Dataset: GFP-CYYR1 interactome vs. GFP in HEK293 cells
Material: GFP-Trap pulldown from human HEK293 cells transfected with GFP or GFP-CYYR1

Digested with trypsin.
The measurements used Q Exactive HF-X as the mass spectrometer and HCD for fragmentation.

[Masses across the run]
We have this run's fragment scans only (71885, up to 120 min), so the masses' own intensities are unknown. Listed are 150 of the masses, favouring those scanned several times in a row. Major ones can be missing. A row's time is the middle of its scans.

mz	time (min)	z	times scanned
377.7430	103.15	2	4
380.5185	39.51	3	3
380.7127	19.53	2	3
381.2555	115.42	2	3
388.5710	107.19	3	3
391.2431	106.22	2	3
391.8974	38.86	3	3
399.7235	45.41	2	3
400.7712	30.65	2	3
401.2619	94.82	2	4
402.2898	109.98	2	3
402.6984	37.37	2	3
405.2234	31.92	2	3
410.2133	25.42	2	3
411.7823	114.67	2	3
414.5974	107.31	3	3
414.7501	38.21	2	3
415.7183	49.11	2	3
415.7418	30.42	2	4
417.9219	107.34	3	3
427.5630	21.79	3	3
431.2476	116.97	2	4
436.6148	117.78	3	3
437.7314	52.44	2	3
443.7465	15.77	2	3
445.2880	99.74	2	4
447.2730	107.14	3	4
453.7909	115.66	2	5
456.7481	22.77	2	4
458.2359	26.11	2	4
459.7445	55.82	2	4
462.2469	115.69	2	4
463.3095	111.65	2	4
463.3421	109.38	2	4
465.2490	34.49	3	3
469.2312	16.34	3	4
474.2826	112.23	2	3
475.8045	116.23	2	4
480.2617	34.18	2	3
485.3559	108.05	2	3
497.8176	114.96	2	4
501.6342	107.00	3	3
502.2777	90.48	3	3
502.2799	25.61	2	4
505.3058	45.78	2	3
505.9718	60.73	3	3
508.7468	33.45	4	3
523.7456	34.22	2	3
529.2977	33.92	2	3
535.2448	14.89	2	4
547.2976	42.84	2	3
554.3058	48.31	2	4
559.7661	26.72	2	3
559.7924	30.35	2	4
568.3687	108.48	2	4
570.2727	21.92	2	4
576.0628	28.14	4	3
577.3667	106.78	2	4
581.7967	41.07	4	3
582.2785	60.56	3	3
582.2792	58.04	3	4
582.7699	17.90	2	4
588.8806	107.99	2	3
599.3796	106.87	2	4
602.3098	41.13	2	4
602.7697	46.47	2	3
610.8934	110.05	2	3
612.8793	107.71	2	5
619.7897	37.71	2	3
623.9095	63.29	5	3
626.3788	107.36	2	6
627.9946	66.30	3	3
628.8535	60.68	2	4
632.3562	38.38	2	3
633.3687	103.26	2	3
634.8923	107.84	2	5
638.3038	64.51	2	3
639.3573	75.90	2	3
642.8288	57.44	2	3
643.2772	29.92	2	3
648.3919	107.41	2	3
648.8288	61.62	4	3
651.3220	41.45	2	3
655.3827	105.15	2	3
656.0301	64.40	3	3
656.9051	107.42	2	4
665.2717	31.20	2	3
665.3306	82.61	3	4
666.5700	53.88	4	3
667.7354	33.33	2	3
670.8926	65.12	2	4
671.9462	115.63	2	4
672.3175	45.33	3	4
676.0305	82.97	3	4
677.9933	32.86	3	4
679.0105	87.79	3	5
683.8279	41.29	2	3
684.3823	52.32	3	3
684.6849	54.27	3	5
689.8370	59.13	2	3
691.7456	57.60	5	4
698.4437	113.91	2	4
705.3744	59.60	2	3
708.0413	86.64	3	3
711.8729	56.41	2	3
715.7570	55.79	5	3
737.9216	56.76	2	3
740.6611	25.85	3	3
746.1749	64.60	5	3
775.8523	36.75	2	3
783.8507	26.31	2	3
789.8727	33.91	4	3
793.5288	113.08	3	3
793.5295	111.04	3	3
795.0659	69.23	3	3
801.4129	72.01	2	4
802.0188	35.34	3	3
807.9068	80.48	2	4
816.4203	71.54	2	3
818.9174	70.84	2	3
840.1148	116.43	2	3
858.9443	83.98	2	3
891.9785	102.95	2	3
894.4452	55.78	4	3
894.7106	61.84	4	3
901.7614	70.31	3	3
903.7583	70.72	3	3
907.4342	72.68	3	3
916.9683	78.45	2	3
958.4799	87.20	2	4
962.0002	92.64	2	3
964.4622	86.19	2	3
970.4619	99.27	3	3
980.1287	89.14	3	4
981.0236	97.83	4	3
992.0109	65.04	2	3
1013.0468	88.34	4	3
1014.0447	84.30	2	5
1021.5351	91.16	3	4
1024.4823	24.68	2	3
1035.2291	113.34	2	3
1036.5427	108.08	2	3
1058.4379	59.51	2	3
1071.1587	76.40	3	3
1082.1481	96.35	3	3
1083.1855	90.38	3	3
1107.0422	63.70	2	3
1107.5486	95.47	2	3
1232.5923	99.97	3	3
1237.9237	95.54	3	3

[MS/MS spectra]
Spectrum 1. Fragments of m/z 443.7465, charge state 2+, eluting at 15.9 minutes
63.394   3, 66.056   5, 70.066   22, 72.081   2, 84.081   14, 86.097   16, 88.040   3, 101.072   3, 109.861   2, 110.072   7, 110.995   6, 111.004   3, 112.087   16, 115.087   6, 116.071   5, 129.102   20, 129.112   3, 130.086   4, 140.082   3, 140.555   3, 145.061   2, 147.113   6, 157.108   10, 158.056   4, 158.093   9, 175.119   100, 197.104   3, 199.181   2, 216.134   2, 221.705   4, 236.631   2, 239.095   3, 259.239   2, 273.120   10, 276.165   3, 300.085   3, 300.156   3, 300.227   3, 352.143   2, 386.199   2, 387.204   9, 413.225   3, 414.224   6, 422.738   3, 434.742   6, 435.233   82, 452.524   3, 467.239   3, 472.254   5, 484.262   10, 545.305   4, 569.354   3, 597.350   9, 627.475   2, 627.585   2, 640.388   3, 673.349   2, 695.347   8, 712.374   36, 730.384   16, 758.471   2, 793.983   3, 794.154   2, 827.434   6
Peptide: RGQAALDR
ID confidence: 0.99
Source protein: Large ribosomal subunit protein uL13 (RPL13A, P40429)
Explained peaks:
- 86.097: imm L/I
- 88.040: imm D
- 101.072: imm Q
- 112.087: imm R-NH3
- 129.112: a1
- 157.108: y1-H2O
- 158.093: y1-NH3
- 175.119: y1
- 197.104: b2-NH3
- 273.120: y2-NH3
- 300.156: int. ALD
- 386.199: y3-NH3
- 413.225: b4
- 434.742: precursor-H2O++
- 435.233: precursor-NH3++
- 467.239: b5-NH3
- 484.262: b5
- 545.305: y5
- 569.354: a6
- 597.350: b6
- 695.347: b7-NH3
- 712.374: b7
- 730.384: y7

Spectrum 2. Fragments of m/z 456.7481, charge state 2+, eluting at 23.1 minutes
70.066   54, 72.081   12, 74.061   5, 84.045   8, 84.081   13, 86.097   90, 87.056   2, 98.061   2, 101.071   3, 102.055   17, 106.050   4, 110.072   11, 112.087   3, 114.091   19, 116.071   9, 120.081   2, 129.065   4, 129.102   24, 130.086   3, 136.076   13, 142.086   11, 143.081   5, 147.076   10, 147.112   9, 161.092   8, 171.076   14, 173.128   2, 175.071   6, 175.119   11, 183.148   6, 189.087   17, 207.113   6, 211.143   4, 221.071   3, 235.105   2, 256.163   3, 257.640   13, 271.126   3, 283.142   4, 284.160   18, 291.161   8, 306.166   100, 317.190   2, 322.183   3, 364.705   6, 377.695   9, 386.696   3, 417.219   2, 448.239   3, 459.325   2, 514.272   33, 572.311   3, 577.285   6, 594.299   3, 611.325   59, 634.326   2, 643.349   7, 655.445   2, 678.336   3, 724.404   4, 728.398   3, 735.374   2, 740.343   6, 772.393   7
Peptide: STLPPGNAR
ID confidence: 0.99
Source protein: Negative regulator of P-body association (NBDY, A0A0U1RRE5)
Explained peaks:
- 70.066: imm P
- 74.061: imm T
- 86.097: imm L/I
- 87.056: imm N
- 112.087: imm R-NH3
- 161.092: a2
- 171.076: b2-H2O
- 175.119: y1
- 183.148: int. LP-CO
- 189.087: b2
- 211.143: int. LP
- 257.640: y5++
- 284.160: b3-H2O
- 306.166: y6++
- 417.219: y4
- 514.272: y5
- 594.299: y6-NH3
- 611.325: y6
- 724.404: y7

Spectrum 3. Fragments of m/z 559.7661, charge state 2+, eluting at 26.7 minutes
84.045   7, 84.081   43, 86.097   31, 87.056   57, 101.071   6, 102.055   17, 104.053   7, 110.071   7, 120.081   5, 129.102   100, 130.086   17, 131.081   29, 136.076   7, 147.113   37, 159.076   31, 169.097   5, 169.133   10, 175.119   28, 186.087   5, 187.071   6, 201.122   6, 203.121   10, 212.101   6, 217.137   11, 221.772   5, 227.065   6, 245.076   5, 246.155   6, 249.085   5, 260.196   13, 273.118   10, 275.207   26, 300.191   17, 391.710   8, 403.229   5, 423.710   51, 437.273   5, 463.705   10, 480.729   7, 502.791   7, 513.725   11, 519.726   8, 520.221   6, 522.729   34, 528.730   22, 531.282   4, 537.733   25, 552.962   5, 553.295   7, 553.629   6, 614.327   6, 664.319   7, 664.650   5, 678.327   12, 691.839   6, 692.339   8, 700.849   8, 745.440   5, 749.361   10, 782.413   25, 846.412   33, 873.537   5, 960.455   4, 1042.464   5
Peptide: SANPAM(+15.99)QLDR
ID confidence: 0.99
Source protein: Peflin (PEF1, Q9UBV8)
Explained peaks:
- 84.045: imm Q-NH3
- 86.097: imm L/I
- 87.056: imm N
- 101.071: imm Q
- 104.053: imm M
- 131.081: a2
- 159.076: b2
- 175.119: y1
- 273.118: b3
- 391.710: y7-CH4SO++
- 403.229: y3
- 423.710: y7++
- 480.729: y8++
- 614.327: y5-CH4SO
- 678.327: y5
- 749.361: y6
- 782.413: y7-CH4SO
- 846.412: y7
- 960.455: y8

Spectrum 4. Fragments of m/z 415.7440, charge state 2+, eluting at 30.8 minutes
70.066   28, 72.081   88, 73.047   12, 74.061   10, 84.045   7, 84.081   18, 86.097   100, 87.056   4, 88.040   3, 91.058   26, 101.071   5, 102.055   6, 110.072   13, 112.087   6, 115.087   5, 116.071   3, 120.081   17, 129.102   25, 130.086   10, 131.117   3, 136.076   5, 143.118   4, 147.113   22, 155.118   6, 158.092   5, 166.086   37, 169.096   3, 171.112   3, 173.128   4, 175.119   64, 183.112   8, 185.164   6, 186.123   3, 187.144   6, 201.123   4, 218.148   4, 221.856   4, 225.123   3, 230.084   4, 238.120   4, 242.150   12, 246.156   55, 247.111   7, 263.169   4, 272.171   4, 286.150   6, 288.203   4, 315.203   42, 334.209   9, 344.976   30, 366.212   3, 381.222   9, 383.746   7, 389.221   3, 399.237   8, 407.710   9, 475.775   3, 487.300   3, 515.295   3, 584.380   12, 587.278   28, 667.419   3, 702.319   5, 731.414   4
Peptide: VM(+15.99)GLVPAK
ID confidence: 0.99
Source protein: Fatty acid synthase (FASN, P49327)
Explained peaks:
- 70.066: imm P
- 72.081: imm V
- 84.081: imm K-NH3
- 86.097: imm L/I
- 129.102: y1-H2O
- 130.086: y1-NH3
- 147.113: y1
- 183.112: b2-CH4SO
- 201.123: y2-NH3
- 218.148: y2
- 247.111: b2
- 315.203: y3
- 334.209: y7-CH4SO++
- 366.212: y7++
- 383.746: precursor-CH4SO++
- 584.380: y6
- 667.419: y7-CH4SO
- 731.414: y7

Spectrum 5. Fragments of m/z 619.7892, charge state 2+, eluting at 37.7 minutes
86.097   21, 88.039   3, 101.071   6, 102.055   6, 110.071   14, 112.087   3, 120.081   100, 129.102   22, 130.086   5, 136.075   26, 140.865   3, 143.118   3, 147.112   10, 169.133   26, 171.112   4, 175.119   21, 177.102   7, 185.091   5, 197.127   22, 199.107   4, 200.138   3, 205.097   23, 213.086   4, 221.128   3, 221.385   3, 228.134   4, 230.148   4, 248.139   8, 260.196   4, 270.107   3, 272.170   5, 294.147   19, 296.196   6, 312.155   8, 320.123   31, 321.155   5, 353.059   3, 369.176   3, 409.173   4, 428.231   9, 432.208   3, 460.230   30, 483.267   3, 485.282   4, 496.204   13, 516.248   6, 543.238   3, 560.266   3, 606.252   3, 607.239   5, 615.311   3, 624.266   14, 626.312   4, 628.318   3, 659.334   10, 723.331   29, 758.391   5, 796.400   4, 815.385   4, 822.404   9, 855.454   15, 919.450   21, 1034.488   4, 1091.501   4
Peptide: FGDPVVQSDM(+15.99)K
ID confidence: 0.99
Source protein: Heat shock 70 kDa protein 1A (HSPA1A, P0DMV8)
Explained peaks:
- 88.039: imm D
- 101.071: imm Q
- 120.081: imm F
- 129.102: y1-H2O
- 130.086: y1-NH3
- 147.112: y1
- 169.133: int. PV-CO
- 177.102: a2
- 185.091: int. DP-CO
- 197.127: int. PV
- 200.138: int. VQ-CO
- 205.097: b2
- 213.086: int. DP
- 228.134: int. VQ
- 230.148: y2-CH4SO
- 270.107: int. GDP
- 294.147: y2
- 296.196: int. PVV
- 312.155: int. DPV
- 320.123: b3
- 369.176: int. GDPV
- 409.173: y3
- 428.231: y8-CH4SO++
- 432.208: y4-CH4SO
- 460.230: y8++
- 496.204: y4
- 516.248: b5
- 560.266: y5-CH4SO
- 606.252: y5-H2O
- 607.239: y5-NH3
- 615.311: b6
- 624.266: y5
- 626.312: int. PVVQSD
- 659.334: y6-CH4SO
- 723.331: y6
- 822.404: y7
- 855.454: y8-CH4SO
- 919.450: y8
- 1034.488: y9
- 1091.501: y10

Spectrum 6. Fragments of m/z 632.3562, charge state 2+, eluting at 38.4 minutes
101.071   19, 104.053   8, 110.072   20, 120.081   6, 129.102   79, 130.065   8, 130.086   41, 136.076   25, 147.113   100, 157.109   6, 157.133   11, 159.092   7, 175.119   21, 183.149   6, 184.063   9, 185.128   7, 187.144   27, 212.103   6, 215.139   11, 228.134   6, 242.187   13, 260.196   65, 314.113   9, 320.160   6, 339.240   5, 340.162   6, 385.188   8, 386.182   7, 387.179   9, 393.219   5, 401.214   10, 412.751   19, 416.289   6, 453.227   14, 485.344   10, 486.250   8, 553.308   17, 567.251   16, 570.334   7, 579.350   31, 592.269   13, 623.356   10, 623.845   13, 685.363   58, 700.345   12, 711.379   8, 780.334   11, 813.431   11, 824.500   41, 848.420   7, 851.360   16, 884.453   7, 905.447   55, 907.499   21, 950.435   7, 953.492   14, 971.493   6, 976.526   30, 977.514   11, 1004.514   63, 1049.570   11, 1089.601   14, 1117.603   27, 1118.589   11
Peptide: RTIAQDYGVLK
ID confidence: 0.99
Source protein: Peroxiredoxin-1 (PRDX1, Q06830)
Explained peaks:
- 101.071: imm Q
- 129.102: y1-H2O
- 130.086: y1-NH3
- 136.076: imm Y
- 147.113: y1
- 157.133: int. IA-CO
- 185.128: int. IA
- 187.144: int. TI-CO
- 215.139: int. TI
- 242.187: y2-H2O
- 260.196: y2
- 320.160: int. YGV
- 416.289: y4
- 453.227: b8++
- 553.308: b5-NH3
- 570.334: b5
- 579.350: y5
- 623.356: precursor-H2O++
- 623.845: precursor-NH3++
- 685.363: b6
- 848.420: b7
- 905.447: b8
- 976.526: a9
- 1004.514: b9
- 1089.601: y10-H2O
- 1117.603: b10

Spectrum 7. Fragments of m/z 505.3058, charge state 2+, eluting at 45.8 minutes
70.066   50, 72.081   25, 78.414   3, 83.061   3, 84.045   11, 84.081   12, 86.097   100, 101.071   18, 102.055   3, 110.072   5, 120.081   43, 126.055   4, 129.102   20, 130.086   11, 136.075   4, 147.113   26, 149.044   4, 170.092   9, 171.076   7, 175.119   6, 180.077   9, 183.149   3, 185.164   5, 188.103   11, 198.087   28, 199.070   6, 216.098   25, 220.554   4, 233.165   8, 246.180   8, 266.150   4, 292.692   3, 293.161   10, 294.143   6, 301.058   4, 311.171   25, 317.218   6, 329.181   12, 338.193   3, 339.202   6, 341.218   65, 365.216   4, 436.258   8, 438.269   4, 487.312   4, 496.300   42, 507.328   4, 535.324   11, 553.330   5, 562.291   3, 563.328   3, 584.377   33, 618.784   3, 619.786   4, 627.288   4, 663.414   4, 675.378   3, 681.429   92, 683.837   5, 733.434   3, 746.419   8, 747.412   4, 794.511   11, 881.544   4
Peptide: QSLPPGLAVK
ID confidence: 0.99
Source protein: Large ribosomal subunit protein eL38 (RPL38, P63173)
Explained peaks:
- 70.066: imm P
- 72.081: imm V
- 84.045: imm Q-NH3
- 84.081: imm K-NH3
- 86.097: imm L/I
- 101.071: a1
- 129.102: y1-H2O
- 130.086: y1-NH3
- 147.113: y1
- 188.103: a2
- 198.087: b2-H2O
- 199.070: b2-NH3
- 216.098: b2
- 246.180: y2
- 292.692: y6++
- 311.171: b3-H2O
- 317.218: y3
- 329.181: b3
- 339.202: int. PGLA
- 341.218: y7++
- 365.216: int. LPPG
- 436.258: int. PPGLA
- 438.269: int. PGLAV
- 496.300: precursor-H2O++
- 535.324: int. PPGLAV
- 584.377: y6
- 675.378: b7-H2O
- 681.429: y7
- 746.419: b8-H2O
- 794.511: y8
- 881.544: y9

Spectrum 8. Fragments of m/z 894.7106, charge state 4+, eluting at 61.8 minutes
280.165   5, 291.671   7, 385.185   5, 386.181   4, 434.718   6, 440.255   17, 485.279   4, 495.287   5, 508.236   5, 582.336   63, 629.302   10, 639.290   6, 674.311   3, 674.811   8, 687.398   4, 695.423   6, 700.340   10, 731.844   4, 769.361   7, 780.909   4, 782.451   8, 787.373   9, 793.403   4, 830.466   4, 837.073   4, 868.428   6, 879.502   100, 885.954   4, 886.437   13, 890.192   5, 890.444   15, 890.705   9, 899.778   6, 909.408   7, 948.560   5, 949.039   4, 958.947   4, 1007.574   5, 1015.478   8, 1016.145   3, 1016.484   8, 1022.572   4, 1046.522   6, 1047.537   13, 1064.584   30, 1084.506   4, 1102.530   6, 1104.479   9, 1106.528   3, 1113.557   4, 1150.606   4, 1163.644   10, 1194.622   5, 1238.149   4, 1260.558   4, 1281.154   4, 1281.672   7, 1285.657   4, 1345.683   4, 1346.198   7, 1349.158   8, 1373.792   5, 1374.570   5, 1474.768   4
Peptide: HTFSGVASVESSSGEAFHVGKTPIVGQPSIPGGPVR
ID confidence: 0.99
Source protein: Alpha-2-HS-glycoprotein (AHSG, P12763, Bos taurus), a common contaminant
Explained peaks:
- 291.671: y6++
- 385.185: b8-H2O++
- 386.181: b3
- 434.718: b9-H2O++
- 440.255: y9++
- 485.279: y5
- 495.287: y10-H2O++
- 582.336: y6
- 629.302: b6
- 687.398: y14++
- 695.423: y7
- 700.340: b7
- 769.361: b8-H2O
- 782.451: y8
- 787.373: b8
- 830.466: y17++
- 868.428: b9-H2O
- 879.502: y9
- 886.437: b9
- 890.192: precursor-H2O++++
- 890.444: precursor-NH3++++
- 899.778: b27+++
- 909.408: b18++
- 948.560: y19++
- 958.947: b19++
- 1007.574: y10
- 1015.478: b10
- 1016.484: b10 M+1
- 1064.584: y11
- 1084.506: b11-H2O
- 1102.530: b11
- 1163.644: y12
- 1281.154: y26++
- 1345.683: y27++
- 1349.158: b27++
- 1373.792: y14

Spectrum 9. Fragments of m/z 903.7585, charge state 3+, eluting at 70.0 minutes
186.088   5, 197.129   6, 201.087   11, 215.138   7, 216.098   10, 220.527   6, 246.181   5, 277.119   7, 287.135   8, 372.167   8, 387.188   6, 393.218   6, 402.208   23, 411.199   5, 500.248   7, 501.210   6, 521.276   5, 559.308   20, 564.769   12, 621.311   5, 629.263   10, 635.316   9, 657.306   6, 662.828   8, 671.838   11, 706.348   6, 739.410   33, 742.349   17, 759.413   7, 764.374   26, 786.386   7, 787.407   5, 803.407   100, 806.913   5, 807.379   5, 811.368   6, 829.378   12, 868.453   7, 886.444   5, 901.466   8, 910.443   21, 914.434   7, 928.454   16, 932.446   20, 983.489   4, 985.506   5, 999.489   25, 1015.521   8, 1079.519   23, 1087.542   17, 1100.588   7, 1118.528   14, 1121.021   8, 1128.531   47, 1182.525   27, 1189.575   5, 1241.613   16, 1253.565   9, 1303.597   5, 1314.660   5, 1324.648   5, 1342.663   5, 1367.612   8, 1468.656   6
Peptide: AYHEQLSVAEITNACFEPANQM(+15.99)VK
ID confidence: 0.99
Source protein: Tubulin alpha-1B chain (TUBA1B, P68363) (or a close relative)
Explained peaks:
- 186.088: int. NA
- 197.129: int. IT-H2O
- 201.087: int. AE
- 215.138: int. IT
- 216.098: int. TN
- 246.181: y2
- 277.119: int. FE
- 287.135: int. TNA
- 372.167: b3
- 387.188: int. SVAE
- 393.218: y3
- 402.208: y7++
- 411.199: int. PANQ
- 500.248: b9++
- 501.210: b4
- 521.276: y4
- 564.769: b10++
- 621.311: b11++
- 629.263: b5
- 635.316: y5
- 657.306: int. PANQM(+15.99)V
- 662.828: b12-H2O++
- 671.838: b12++
- 706.348: y6
- 739.410: y7-CH4SO
- 742.349: b6
- 764.374: b14++
- 786.386: y7-NH3
- 803.407: y7
- 811.368: b7-H2O
- 829.378: b7
- 868.453: y8-CH4SO
- 910.443: b8-H2O
- 914.434: y8-H2O
- 928.454: b8
- 932.446: y8
- 999.489: b9
- 1015.521: y9-CH4SO
- 1079.519: y9
- 1118.528: y10-CH4SO
- 1128.531: b10
- 1182.525: y10
- 1189.575: y11-CH4SO
- 1241.613: b11
- 1253.565: y11
- 1314.660: a12
- 1324.648: b12-H2O
- 1342.663: b12
- 1367.612: y12
- 1468.656: y13

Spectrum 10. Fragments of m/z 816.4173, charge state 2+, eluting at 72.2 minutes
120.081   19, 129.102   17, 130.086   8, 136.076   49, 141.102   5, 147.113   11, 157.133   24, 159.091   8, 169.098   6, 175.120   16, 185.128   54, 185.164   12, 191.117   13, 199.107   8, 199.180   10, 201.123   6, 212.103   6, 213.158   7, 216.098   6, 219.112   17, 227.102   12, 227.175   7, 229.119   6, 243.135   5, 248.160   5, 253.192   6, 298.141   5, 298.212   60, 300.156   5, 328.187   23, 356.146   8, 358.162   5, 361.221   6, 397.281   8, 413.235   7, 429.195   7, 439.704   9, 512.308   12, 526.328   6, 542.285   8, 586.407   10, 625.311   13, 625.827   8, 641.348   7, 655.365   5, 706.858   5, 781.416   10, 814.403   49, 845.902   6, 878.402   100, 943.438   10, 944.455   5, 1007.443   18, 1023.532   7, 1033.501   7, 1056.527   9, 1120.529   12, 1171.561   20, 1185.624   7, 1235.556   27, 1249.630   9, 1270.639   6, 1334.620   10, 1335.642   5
Peptide: AILVDLEPGTM(+15.99)DSVR
ID confidence: 0.99
Source protein: Tubulin beta chain (TUBB, P07437) (or a close relative)
Explained peaks:
- 157.133: a2
- 175.120: y1
- 185.128: b2
- 185.164: int. LV-CO
- 199.107: int. EP-CO
- 199.180: int. IL-CO
- 201.123: int. DL-CO
- 213.158: int. LV
- 227.102: int. EP
- 227.175: int. IL
- 229.119: int. DL
- 243.135: int. LE
- 298.212: b3
- 328.187: int. LVD
- 358.162: int. DLE
- 361.221: y3
- 397.281: b4
- 439.704: y8++
- 512.308: b5
- 814.403: y8-CH4SO
- 878.402: y8
- 1007.443: y9
- 1056.527: y10-CH4SO
- 1120.529: y10
- 1171.561: y11-CH4SO
- 1235.556: y11
- 1334.620: y12

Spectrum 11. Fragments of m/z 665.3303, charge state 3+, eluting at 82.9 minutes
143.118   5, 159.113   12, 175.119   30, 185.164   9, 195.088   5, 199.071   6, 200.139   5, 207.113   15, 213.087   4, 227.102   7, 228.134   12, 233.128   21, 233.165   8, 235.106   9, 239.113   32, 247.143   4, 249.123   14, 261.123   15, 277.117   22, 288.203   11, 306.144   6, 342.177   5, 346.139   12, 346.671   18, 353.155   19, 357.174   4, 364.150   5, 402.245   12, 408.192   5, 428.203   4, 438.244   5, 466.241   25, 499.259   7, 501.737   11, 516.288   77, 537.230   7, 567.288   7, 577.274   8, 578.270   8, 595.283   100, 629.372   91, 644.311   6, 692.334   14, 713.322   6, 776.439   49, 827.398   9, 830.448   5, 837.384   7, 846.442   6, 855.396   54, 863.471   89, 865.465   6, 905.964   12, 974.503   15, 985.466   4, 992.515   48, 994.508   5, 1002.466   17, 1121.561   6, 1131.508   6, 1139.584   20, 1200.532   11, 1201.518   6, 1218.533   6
Peptide: THNLEPYFESFINNLR
ID confidence: 0.99
Source protein: Keratin, type II cytoskeletal 1 (KRT1, P04264) (or a close relative), a common contaminant
Explained peaks:
- 175.119: y1
- 200.139: int. NL-CO
- 207.113: int. SF-CO
- 227.102: int. EP
- 228.134: int. NL
- 233.128: int. PY-CO
- 235.106: int. SF
- 239.113: b2
- 249.123: int. FE-CO
- 261.123: int. PY
- 277.117: int. FE
- 288.203: y2
- 342.177: int. INN
- 346.139: int. FES-H2O
- 346.671: b6++
- 353.155: b3
- 357.174: int. NLE
- 364.150: int. FES
- 402.245: y3
- 408.192: int. PYF
- 428.203: b7++
- 438.244: a4
- 466.241: b4
- 499.259: y4-NH3
- 501.737: b8++
- 516.288: y4
- 537.230: int. EPYF
- 567.288: a5
- 577.274: b5-H2O
- 595.283: b5
- 629.372: y5
- 692.334: b6
- 776.439: y6
- 827.398: a7
- 837.384: b7-H2O
- 846.442: y7-NH3
- 855.396: b7
- 863.471: y7
- 974.503: y8-H2O
- 992.515: y8
- 1002.466: b8
- 1131.508: b9
- 1139.584: y9
- 1200.532: b10-H2O
- 1201.518: b10-NH3
- 1218.533: b10

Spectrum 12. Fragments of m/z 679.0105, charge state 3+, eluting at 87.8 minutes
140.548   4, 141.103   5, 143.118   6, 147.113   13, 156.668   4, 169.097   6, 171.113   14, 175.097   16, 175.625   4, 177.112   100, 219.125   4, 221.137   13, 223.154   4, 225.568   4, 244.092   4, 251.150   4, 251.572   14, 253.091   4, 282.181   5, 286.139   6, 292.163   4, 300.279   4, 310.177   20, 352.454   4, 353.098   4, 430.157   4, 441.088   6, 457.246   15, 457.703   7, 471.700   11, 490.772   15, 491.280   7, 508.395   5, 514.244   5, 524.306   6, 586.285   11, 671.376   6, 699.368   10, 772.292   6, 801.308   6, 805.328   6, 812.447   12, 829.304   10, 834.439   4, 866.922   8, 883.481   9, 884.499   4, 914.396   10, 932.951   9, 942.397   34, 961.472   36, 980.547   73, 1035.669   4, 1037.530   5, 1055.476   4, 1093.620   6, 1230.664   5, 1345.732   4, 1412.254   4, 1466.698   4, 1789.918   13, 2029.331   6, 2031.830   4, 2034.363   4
Peptide: IGDQEFDHLPALLEFYK
ID confidence: 0.99
Source protein: Crk-like protein (CRKL, P46109)
Explained peaks:
- 141.103: int. PA-CO
- 143.118: a2
- 147.113: y1
- 169.097: int. PA
- 171.113: b2
- 223.154: int. HL-CO
- 244.092: int. DQ
- 251.150: int. HL
- 253.091: int. DH
- 282.181: int. LPA
- 286.139: b3
- 292.163: y2-H2O
- 310.177: y2
- 430.157: int. GDQE
- 457.246: y3
- 471.700: b8++
- 490.772: y8++
- 524.306: int. PALLE
- 586.285: y4
- 671.376: int. PALLEF
- 699.368: y5
- 805.328: b7
- 812.447: y6
- 866.922: y14-NH3++
- 883.481: y7
- 914.396: a8
- 932.951: y15++
- 942.397: b8
- 961.472: y16++
- 980.547: y8
- 1055.476: b9
- 1093.620: y9
- 1230.664: y10
- 1345.732: y11

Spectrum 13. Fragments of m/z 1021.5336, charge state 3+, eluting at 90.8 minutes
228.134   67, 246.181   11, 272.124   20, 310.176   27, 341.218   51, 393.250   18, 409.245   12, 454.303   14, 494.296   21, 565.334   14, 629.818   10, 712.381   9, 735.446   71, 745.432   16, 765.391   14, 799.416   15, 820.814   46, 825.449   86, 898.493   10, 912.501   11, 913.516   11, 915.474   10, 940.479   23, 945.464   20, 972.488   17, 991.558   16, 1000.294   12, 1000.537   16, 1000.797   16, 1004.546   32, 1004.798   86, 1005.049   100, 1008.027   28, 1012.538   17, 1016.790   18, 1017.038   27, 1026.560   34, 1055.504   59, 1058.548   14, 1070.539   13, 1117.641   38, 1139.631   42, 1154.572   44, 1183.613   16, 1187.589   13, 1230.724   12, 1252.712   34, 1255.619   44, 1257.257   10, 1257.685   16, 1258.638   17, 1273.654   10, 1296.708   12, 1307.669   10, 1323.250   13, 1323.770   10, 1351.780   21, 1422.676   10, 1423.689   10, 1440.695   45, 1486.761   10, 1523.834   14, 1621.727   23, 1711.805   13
Peptide: NIILEEGKEILVGDVGQTVDDPYATFVK
ID confidence: 0.99
Source protein: Cofilin-1 (CFL1, P23528)
Explained peaks:
- 228.134: b2
- 246.181: y2
- 272.124: int. VGD
- 341.218: b3
- 393.250: y3
- 454.303: b4
- 494.296: y4
- 565.334: y5
- 712.381: b6
- 825.449: y7
- 940.479: y8
- 1004.546: b19++
- 1055.504: y9
- 1139.631: b10
- 1154.572: y10
- 1252.712: b11
- 1255.619: y11
- 1351.780: b12
- 1422.676: y13-H2O
- 1423.689: y13-NH3
- 1440.695: y13
- 1523.834: b14
- 1711.805: y16

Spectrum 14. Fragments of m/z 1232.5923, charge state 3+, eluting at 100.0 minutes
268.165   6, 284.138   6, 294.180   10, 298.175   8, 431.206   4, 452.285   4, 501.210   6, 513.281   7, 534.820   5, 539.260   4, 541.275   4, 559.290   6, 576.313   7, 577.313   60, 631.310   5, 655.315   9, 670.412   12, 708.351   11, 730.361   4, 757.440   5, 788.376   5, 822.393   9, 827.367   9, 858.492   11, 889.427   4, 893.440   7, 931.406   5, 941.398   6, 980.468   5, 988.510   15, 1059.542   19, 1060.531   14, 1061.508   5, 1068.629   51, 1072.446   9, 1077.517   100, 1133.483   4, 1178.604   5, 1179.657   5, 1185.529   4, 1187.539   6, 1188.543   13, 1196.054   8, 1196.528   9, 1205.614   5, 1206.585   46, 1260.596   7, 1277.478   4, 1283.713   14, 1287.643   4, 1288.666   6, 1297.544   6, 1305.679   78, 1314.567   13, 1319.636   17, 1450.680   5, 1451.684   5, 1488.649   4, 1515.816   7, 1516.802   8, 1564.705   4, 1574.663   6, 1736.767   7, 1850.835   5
Peptide: KIGYNPDTVAFVPISGWNGDNMLEPSANMPWFK
ID confidence: 0.99
Source protein: Elongation factor 1-alpha 1 (EEF1A1, P68104) (or a close relative)
Explained peaks:
- 284.138: int. PW
- 294.180: y2
- 298.175: int. PIS
- 431.206: int. PWF
- 501.210: int. PSANM
- 539.260: y9++
- 541.275: int. PISGW
- 559.290: b5-NH3
- 576.313: b5
- 577.313: y4
- 631.310: int. PDTVAF
- 655.315: int. PISGWN
- 708.351: y5
- 822.393: y6
- 889.427: b8
- 893.440: y7
- 980.468: y8
- 988.510: b9
- 1059.542: b10
- 1077.517: y9
- 1187.539: y21-NH3++
- 1188.543: y10-H2O
- 1196.054: y21++
- 1288.666: b12-NH3
- 1305.679: b12
- 1319.636: y11
- 1450.680: y12
- 1451.684: y12 M+1
- 1515.816: b14
- 1564.705: y13
- 1736.767: y15
- 1850.835: y16

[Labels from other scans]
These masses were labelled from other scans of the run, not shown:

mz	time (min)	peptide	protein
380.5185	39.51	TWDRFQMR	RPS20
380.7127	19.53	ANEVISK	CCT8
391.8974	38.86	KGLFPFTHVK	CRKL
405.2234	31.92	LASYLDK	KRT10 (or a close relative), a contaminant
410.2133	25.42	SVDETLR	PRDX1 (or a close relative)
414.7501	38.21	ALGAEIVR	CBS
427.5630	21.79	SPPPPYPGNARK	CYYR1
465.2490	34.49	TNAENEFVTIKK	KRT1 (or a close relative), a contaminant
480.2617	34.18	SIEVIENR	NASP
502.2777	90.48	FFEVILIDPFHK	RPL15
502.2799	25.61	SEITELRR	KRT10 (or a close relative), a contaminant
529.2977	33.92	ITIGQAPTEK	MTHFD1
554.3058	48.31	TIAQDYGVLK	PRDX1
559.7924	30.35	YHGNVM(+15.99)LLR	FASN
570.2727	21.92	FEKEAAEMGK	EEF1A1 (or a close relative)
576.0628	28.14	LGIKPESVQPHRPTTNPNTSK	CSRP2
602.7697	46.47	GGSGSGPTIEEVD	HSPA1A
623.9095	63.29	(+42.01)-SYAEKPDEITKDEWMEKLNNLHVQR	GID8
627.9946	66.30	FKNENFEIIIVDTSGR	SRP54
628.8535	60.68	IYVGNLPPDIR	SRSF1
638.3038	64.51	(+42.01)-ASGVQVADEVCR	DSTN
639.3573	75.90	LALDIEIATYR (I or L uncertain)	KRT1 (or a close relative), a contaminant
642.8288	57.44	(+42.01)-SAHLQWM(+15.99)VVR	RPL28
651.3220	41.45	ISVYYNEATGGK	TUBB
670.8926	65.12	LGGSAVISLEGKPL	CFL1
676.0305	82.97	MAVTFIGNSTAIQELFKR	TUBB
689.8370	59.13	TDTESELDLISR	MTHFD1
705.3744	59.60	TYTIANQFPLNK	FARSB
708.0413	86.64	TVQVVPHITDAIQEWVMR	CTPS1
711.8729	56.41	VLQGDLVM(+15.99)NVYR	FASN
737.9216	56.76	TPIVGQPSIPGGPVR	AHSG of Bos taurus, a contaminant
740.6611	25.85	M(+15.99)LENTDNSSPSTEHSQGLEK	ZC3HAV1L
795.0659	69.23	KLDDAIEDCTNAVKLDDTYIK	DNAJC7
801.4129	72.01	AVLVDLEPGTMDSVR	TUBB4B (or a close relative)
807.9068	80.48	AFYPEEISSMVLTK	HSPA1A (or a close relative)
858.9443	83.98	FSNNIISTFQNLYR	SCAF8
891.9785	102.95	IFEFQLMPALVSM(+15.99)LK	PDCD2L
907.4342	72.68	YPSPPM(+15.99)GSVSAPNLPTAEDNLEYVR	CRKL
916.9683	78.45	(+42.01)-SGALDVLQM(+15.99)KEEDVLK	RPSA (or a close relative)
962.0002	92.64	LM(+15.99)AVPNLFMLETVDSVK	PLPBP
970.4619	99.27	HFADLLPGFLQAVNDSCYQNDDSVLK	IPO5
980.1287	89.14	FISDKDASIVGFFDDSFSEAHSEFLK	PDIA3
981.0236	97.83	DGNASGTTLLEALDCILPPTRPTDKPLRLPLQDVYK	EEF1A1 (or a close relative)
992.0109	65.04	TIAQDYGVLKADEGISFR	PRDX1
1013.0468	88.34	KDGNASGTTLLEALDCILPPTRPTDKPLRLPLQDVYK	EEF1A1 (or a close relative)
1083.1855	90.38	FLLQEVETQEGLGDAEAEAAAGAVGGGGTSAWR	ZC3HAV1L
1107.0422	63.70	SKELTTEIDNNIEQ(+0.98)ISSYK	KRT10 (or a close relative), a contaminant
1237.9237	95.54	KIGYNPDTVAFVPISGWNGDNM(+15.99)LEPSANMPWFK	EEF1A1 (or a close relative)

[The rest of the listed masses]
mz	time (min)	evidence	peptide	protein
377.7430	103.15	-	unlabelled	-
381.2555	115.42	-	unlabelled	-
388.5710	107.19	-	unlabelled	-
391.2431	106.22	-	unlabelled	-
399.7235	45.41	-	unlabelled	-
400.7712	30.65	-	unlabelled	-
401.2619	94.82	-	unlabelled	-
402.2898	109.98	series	probably an ethoxylated polymer, in a series 44.026 Da apart in neutral mass	-
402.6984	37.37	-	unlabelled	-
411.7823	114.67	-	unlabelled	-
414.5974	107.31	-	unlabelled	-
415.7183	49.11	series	probably an ethoxylated polymer, in a series 44.026 Da apart in neutral mass	-
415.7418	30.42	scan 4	VM(+15.99)GLVPAK	FASN
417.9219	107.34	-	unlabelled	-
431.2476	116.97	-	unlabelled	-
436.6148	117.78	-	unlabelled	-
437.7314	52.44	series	probably an ethoxylated polymer, in a series 44.026 Da apart in neutral mass	-
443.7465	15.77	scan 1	RGQAALDR	RPL13A
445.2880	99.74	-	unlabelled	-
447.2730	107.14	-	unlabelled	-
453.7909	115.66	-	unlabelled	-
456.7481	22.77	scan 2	STLPPGNAR	NBDY
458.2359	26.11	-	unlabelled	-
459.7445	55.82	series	probably an ethoxylated polymer, in a series 44.026 Da apart in neutral mass	-
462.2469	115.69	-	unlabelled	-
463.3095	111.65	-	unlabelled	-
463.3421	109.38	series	probably an ethoxylated polymer, in a series 44.026 Da apart in neutral mass	-
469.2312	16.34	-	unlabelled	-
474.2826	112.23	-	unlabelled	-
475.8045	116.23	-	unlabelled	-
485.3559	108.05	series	probably an ethoxylated polymer, in a series 44.026 Da apart in neutral mass	-
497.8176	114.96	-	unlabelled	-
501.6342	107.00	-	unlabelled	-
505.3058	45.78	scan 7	QSLPPGLAVK	RPL38
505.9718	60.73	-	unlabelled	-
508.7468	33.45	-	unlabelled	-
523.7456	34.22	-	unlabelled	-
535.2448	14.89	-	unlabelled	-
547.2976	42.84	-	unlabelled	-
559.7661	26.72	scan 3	SANPAM(+15.99)QLDR	PEF1
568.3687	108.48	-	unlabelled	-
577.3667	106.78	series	probably an ethoxylated polymer, in a series 44.026 Da apart in neutral mass	-
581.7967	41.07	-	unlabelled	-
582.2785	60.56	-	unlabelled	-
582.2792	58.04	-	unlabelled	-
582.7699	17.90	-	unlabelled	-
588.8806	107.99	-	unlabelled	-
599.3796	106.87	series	probably an ethoxylated polymer, in a series 44.026 Da apart in neutral mass	-
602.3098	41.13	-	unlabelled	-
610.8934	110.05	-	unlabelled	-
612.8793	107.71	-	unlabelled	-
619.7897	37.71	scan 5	FGDPVVQSDM(+15.99)K	HSPA1A
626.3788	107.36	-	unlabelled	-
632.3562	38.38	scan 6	RTIAQDYGVLK	PRDX1
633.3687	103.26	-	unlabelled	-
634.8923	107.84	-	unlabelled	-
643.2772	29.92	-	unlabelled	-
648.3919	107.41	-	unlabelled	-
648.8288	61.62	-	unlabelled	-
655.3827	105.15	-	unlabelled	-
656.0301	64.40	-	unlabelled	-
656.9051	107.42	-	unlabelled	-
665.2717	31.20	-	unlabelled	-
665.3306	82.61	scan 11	THNLEPYFESFINNLR	KRT1 (or a close relative), a contaminant
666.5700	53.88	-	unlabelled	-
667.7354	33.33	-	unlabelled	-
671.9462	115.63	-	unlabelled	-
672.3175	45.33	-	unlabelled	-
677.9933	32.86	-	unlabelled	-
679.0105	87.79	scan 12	IGDQEFDHLPALLEFYK	CRKL
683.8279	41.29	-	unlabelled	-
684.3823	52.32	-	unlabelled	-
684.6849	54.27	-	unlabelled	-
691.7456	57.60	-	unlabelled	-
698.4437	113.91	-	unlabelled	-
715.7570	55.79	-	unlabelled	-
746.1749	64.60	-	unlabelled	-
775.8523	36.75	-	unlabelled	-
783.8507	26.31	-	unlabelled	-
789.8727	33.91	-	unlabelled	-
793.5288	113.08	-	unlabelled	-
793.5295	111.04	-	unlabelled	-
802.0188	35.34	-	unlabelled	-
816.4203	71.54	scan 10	AILVDLEPGTM(+15.99)DSVR	TUBB (or a close relative)
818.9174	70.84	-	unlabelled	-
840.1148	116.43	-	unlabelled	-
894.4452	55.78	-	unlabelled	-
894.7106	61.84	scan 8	HTFSGVASVESSSGEAFHVGKTPIVGQPSIPGGPVR	AHSG of Bos taurus, a contaminant
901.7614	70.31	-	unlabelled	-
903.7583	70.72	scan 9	AYHEQLSVAEITNACFEPANQM(+15.99)VK	TUBA1B (or a close relative)
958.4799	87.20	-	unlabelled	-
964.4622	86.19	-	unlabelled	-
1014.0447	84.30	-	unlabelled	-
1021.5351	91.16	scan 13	NIILEEGKEILVGDVGQTVDDPYATFVK	CFL1
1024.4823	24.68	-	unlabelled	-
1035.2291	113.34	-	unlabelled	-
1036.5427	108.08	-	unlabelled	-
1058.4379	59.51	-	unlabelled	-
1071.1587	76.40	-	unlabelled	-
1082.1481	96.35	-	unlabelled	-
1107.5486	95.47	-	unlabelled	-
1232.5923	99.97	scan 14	KIGYNPDTVAFVPISGWNGDNMLEPSANMPWFK	EEF1A1 (or a close relative)

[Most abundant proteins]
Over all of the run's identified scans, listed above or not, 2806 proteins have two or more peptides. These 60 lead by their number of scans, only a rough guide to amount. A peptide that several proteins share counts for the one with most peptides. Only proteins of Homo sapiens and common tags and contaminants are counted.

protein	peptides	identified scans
Tubulin beta chain (TUBB, P07437)	76	422
Elongation factor 1-alpha 1 (EEF1A1, P68104) (or a close relative)	73	417
Fatty acid synthase (FASN, P49327)	169	327
Desmoplakin (DSP, P15924)	204	289
Keratin, type I cytoskeletal 10 (KRT10, P13645), a common contaminant	72	282
Golgin subfamily A member 4 (GOLGA4, Q13439)	180	263
Heat shock 70 kDa protein 1A (HSPA1A, P0DMV8)	80	231
Keratin, type II cytoskeletal 1 (KRT1, P04264), a common contaminant	86	229
Peroxiredoxin-1 (PRDX1, Q06830)	36	228
Tubulin alpha-1B chain (TUBA1B, P68363) (or a close relative)	58	195
Keratin, type II cytoskeletal 2 epidermal (KRT2, P35908), a common contaminant	75	193
Dynamin-like GTPase OPA1, mitochondrial (OPA1, O60313)	92	173
CTP synthase 1 (CTPS1, P17812)	62	156
DNA-dependent protein kinase catalytic subunit (PRKDC, P78527)	121	154
Elongation factor 2 (EEF2, P13639)	75	146
Keratin, type I cytoskeletal 9 (KRT9, P35527), a common contaminant	48	144
Actin, cytoplasmic 2 (ACTG1, P63261)	47	138
Trifunctional purine biosynthetic protein adenosine-3 (GART, P22102)	70	125
Acetyl-CoA carboxylase 1 (ACACA, Q13085)	82	111
Multifunctional protein CAD (CAD, P27708)	82	111
GMP synthase [glutamine-hydrolyzing] (GMPS, P49915)	57	108
Far upstream element-binding protein 2 (KHSRP, Q92945)	45	99
Myosin-9 (MYH9, P35579)	76	97
C-1-tetrahydrofolate synthase, cytoplasmic (MTHFD1, P11586)	67	97
Importin-5 (IPO5, O00410)	49	97
Nucleolin (NCL, P19338)	56	96
Ubiquitin carboxyl-terminal hydrolase 24 (USP24, Q9UPU5)	66	95
ATP-dependent RNA helicase DDX3X (DDX3X, O00571)	57	89
Cystathionine beta-synthase (CBS, P35520)	42	88
U2 small nuclear ribonucleoprotein A' (SNRPA1, P09661)	41	86
Phosphoribosylformylglycinamidine synthase (PFAS, O15067)	51	85
Nuclear pore complex protein Nup155 (NUP155, O75694)	46	84
Protein RCC2 (RCC2, Q9P258)	48	83
Stress-70 protein, mitochondrial (HSPA9, P38646)	57	82
Heat shock cognate 71 kDa protein (HSPA8, P11142)	44	81
BolA-like protein 2 (BOLA2, Q9H3K6)	14	81
Heterogeneous nuclear ribonucleoprotein K (HNRNPK, P61978)	37	79
Cofilin-1 (CFL1, P23528)	33	79
Crk-like protein (CRKL, P46109)	30	78
S-adenosylmethionine synthase isoform type-2 (MAT2A, P31153)	40	76
Bifunctional glutamate/proline--tRNA ligase (EPRS1, P07814)	60	74
Inorganic pyrophosphatase (PPA1, Q15181)	33	74
Cytoplasmic dynein 1 heavy chain 1 (DYNC1H1, Q14204)	65	73
Microtubule-associated protein 4 (MAP4, P27816)	48	72
Endoplasmic reticulum chaperone BiP (HSPA5, P11021)	46	72
Ubiquitin-like modifier-activating enzyme 1 (UBA1, P22314)	38	72
Keratin, type II cytoskeletal 5 (KRT5, P13647), a common contaminant	42	70
DNA replication licensing factor MCM3 (MCM3, P25205)	48	68
Heterogeneous nuclear ribonucleoprotein U (HNRNPU, Q00839)	39	68
Trypsin (P00761, Sus scrofa), a common contaminant	9	68
Catenin delta-1 (CTNND1, O60716)	46	67
Tyrosine-protein kinase CSK (CSK, P41240)	38	67
Poly(rC)-binding protein 1 (PCBP1, Q15365)	23	67
SERPINE1 mRNA-binding protein 1 (SERBP1, Q8NC51)	34	66
T-complex protein 1 subunit gamma (CCT3, P49368)	40	65
Protein PRRC2C (PRRC2C, Q9Y520)	49	63
ATP-citrate synthase (ACLY, P53396)	48	63
Heat shock protein HSP 90-beta (HSP90AB1, P08238)	42	63
Ribonucleoside-diphosphate reductase large subunit (RRM1, P23921)	41	63
T-complex protein 1 subunit beta (CCT2, P78371)	38	63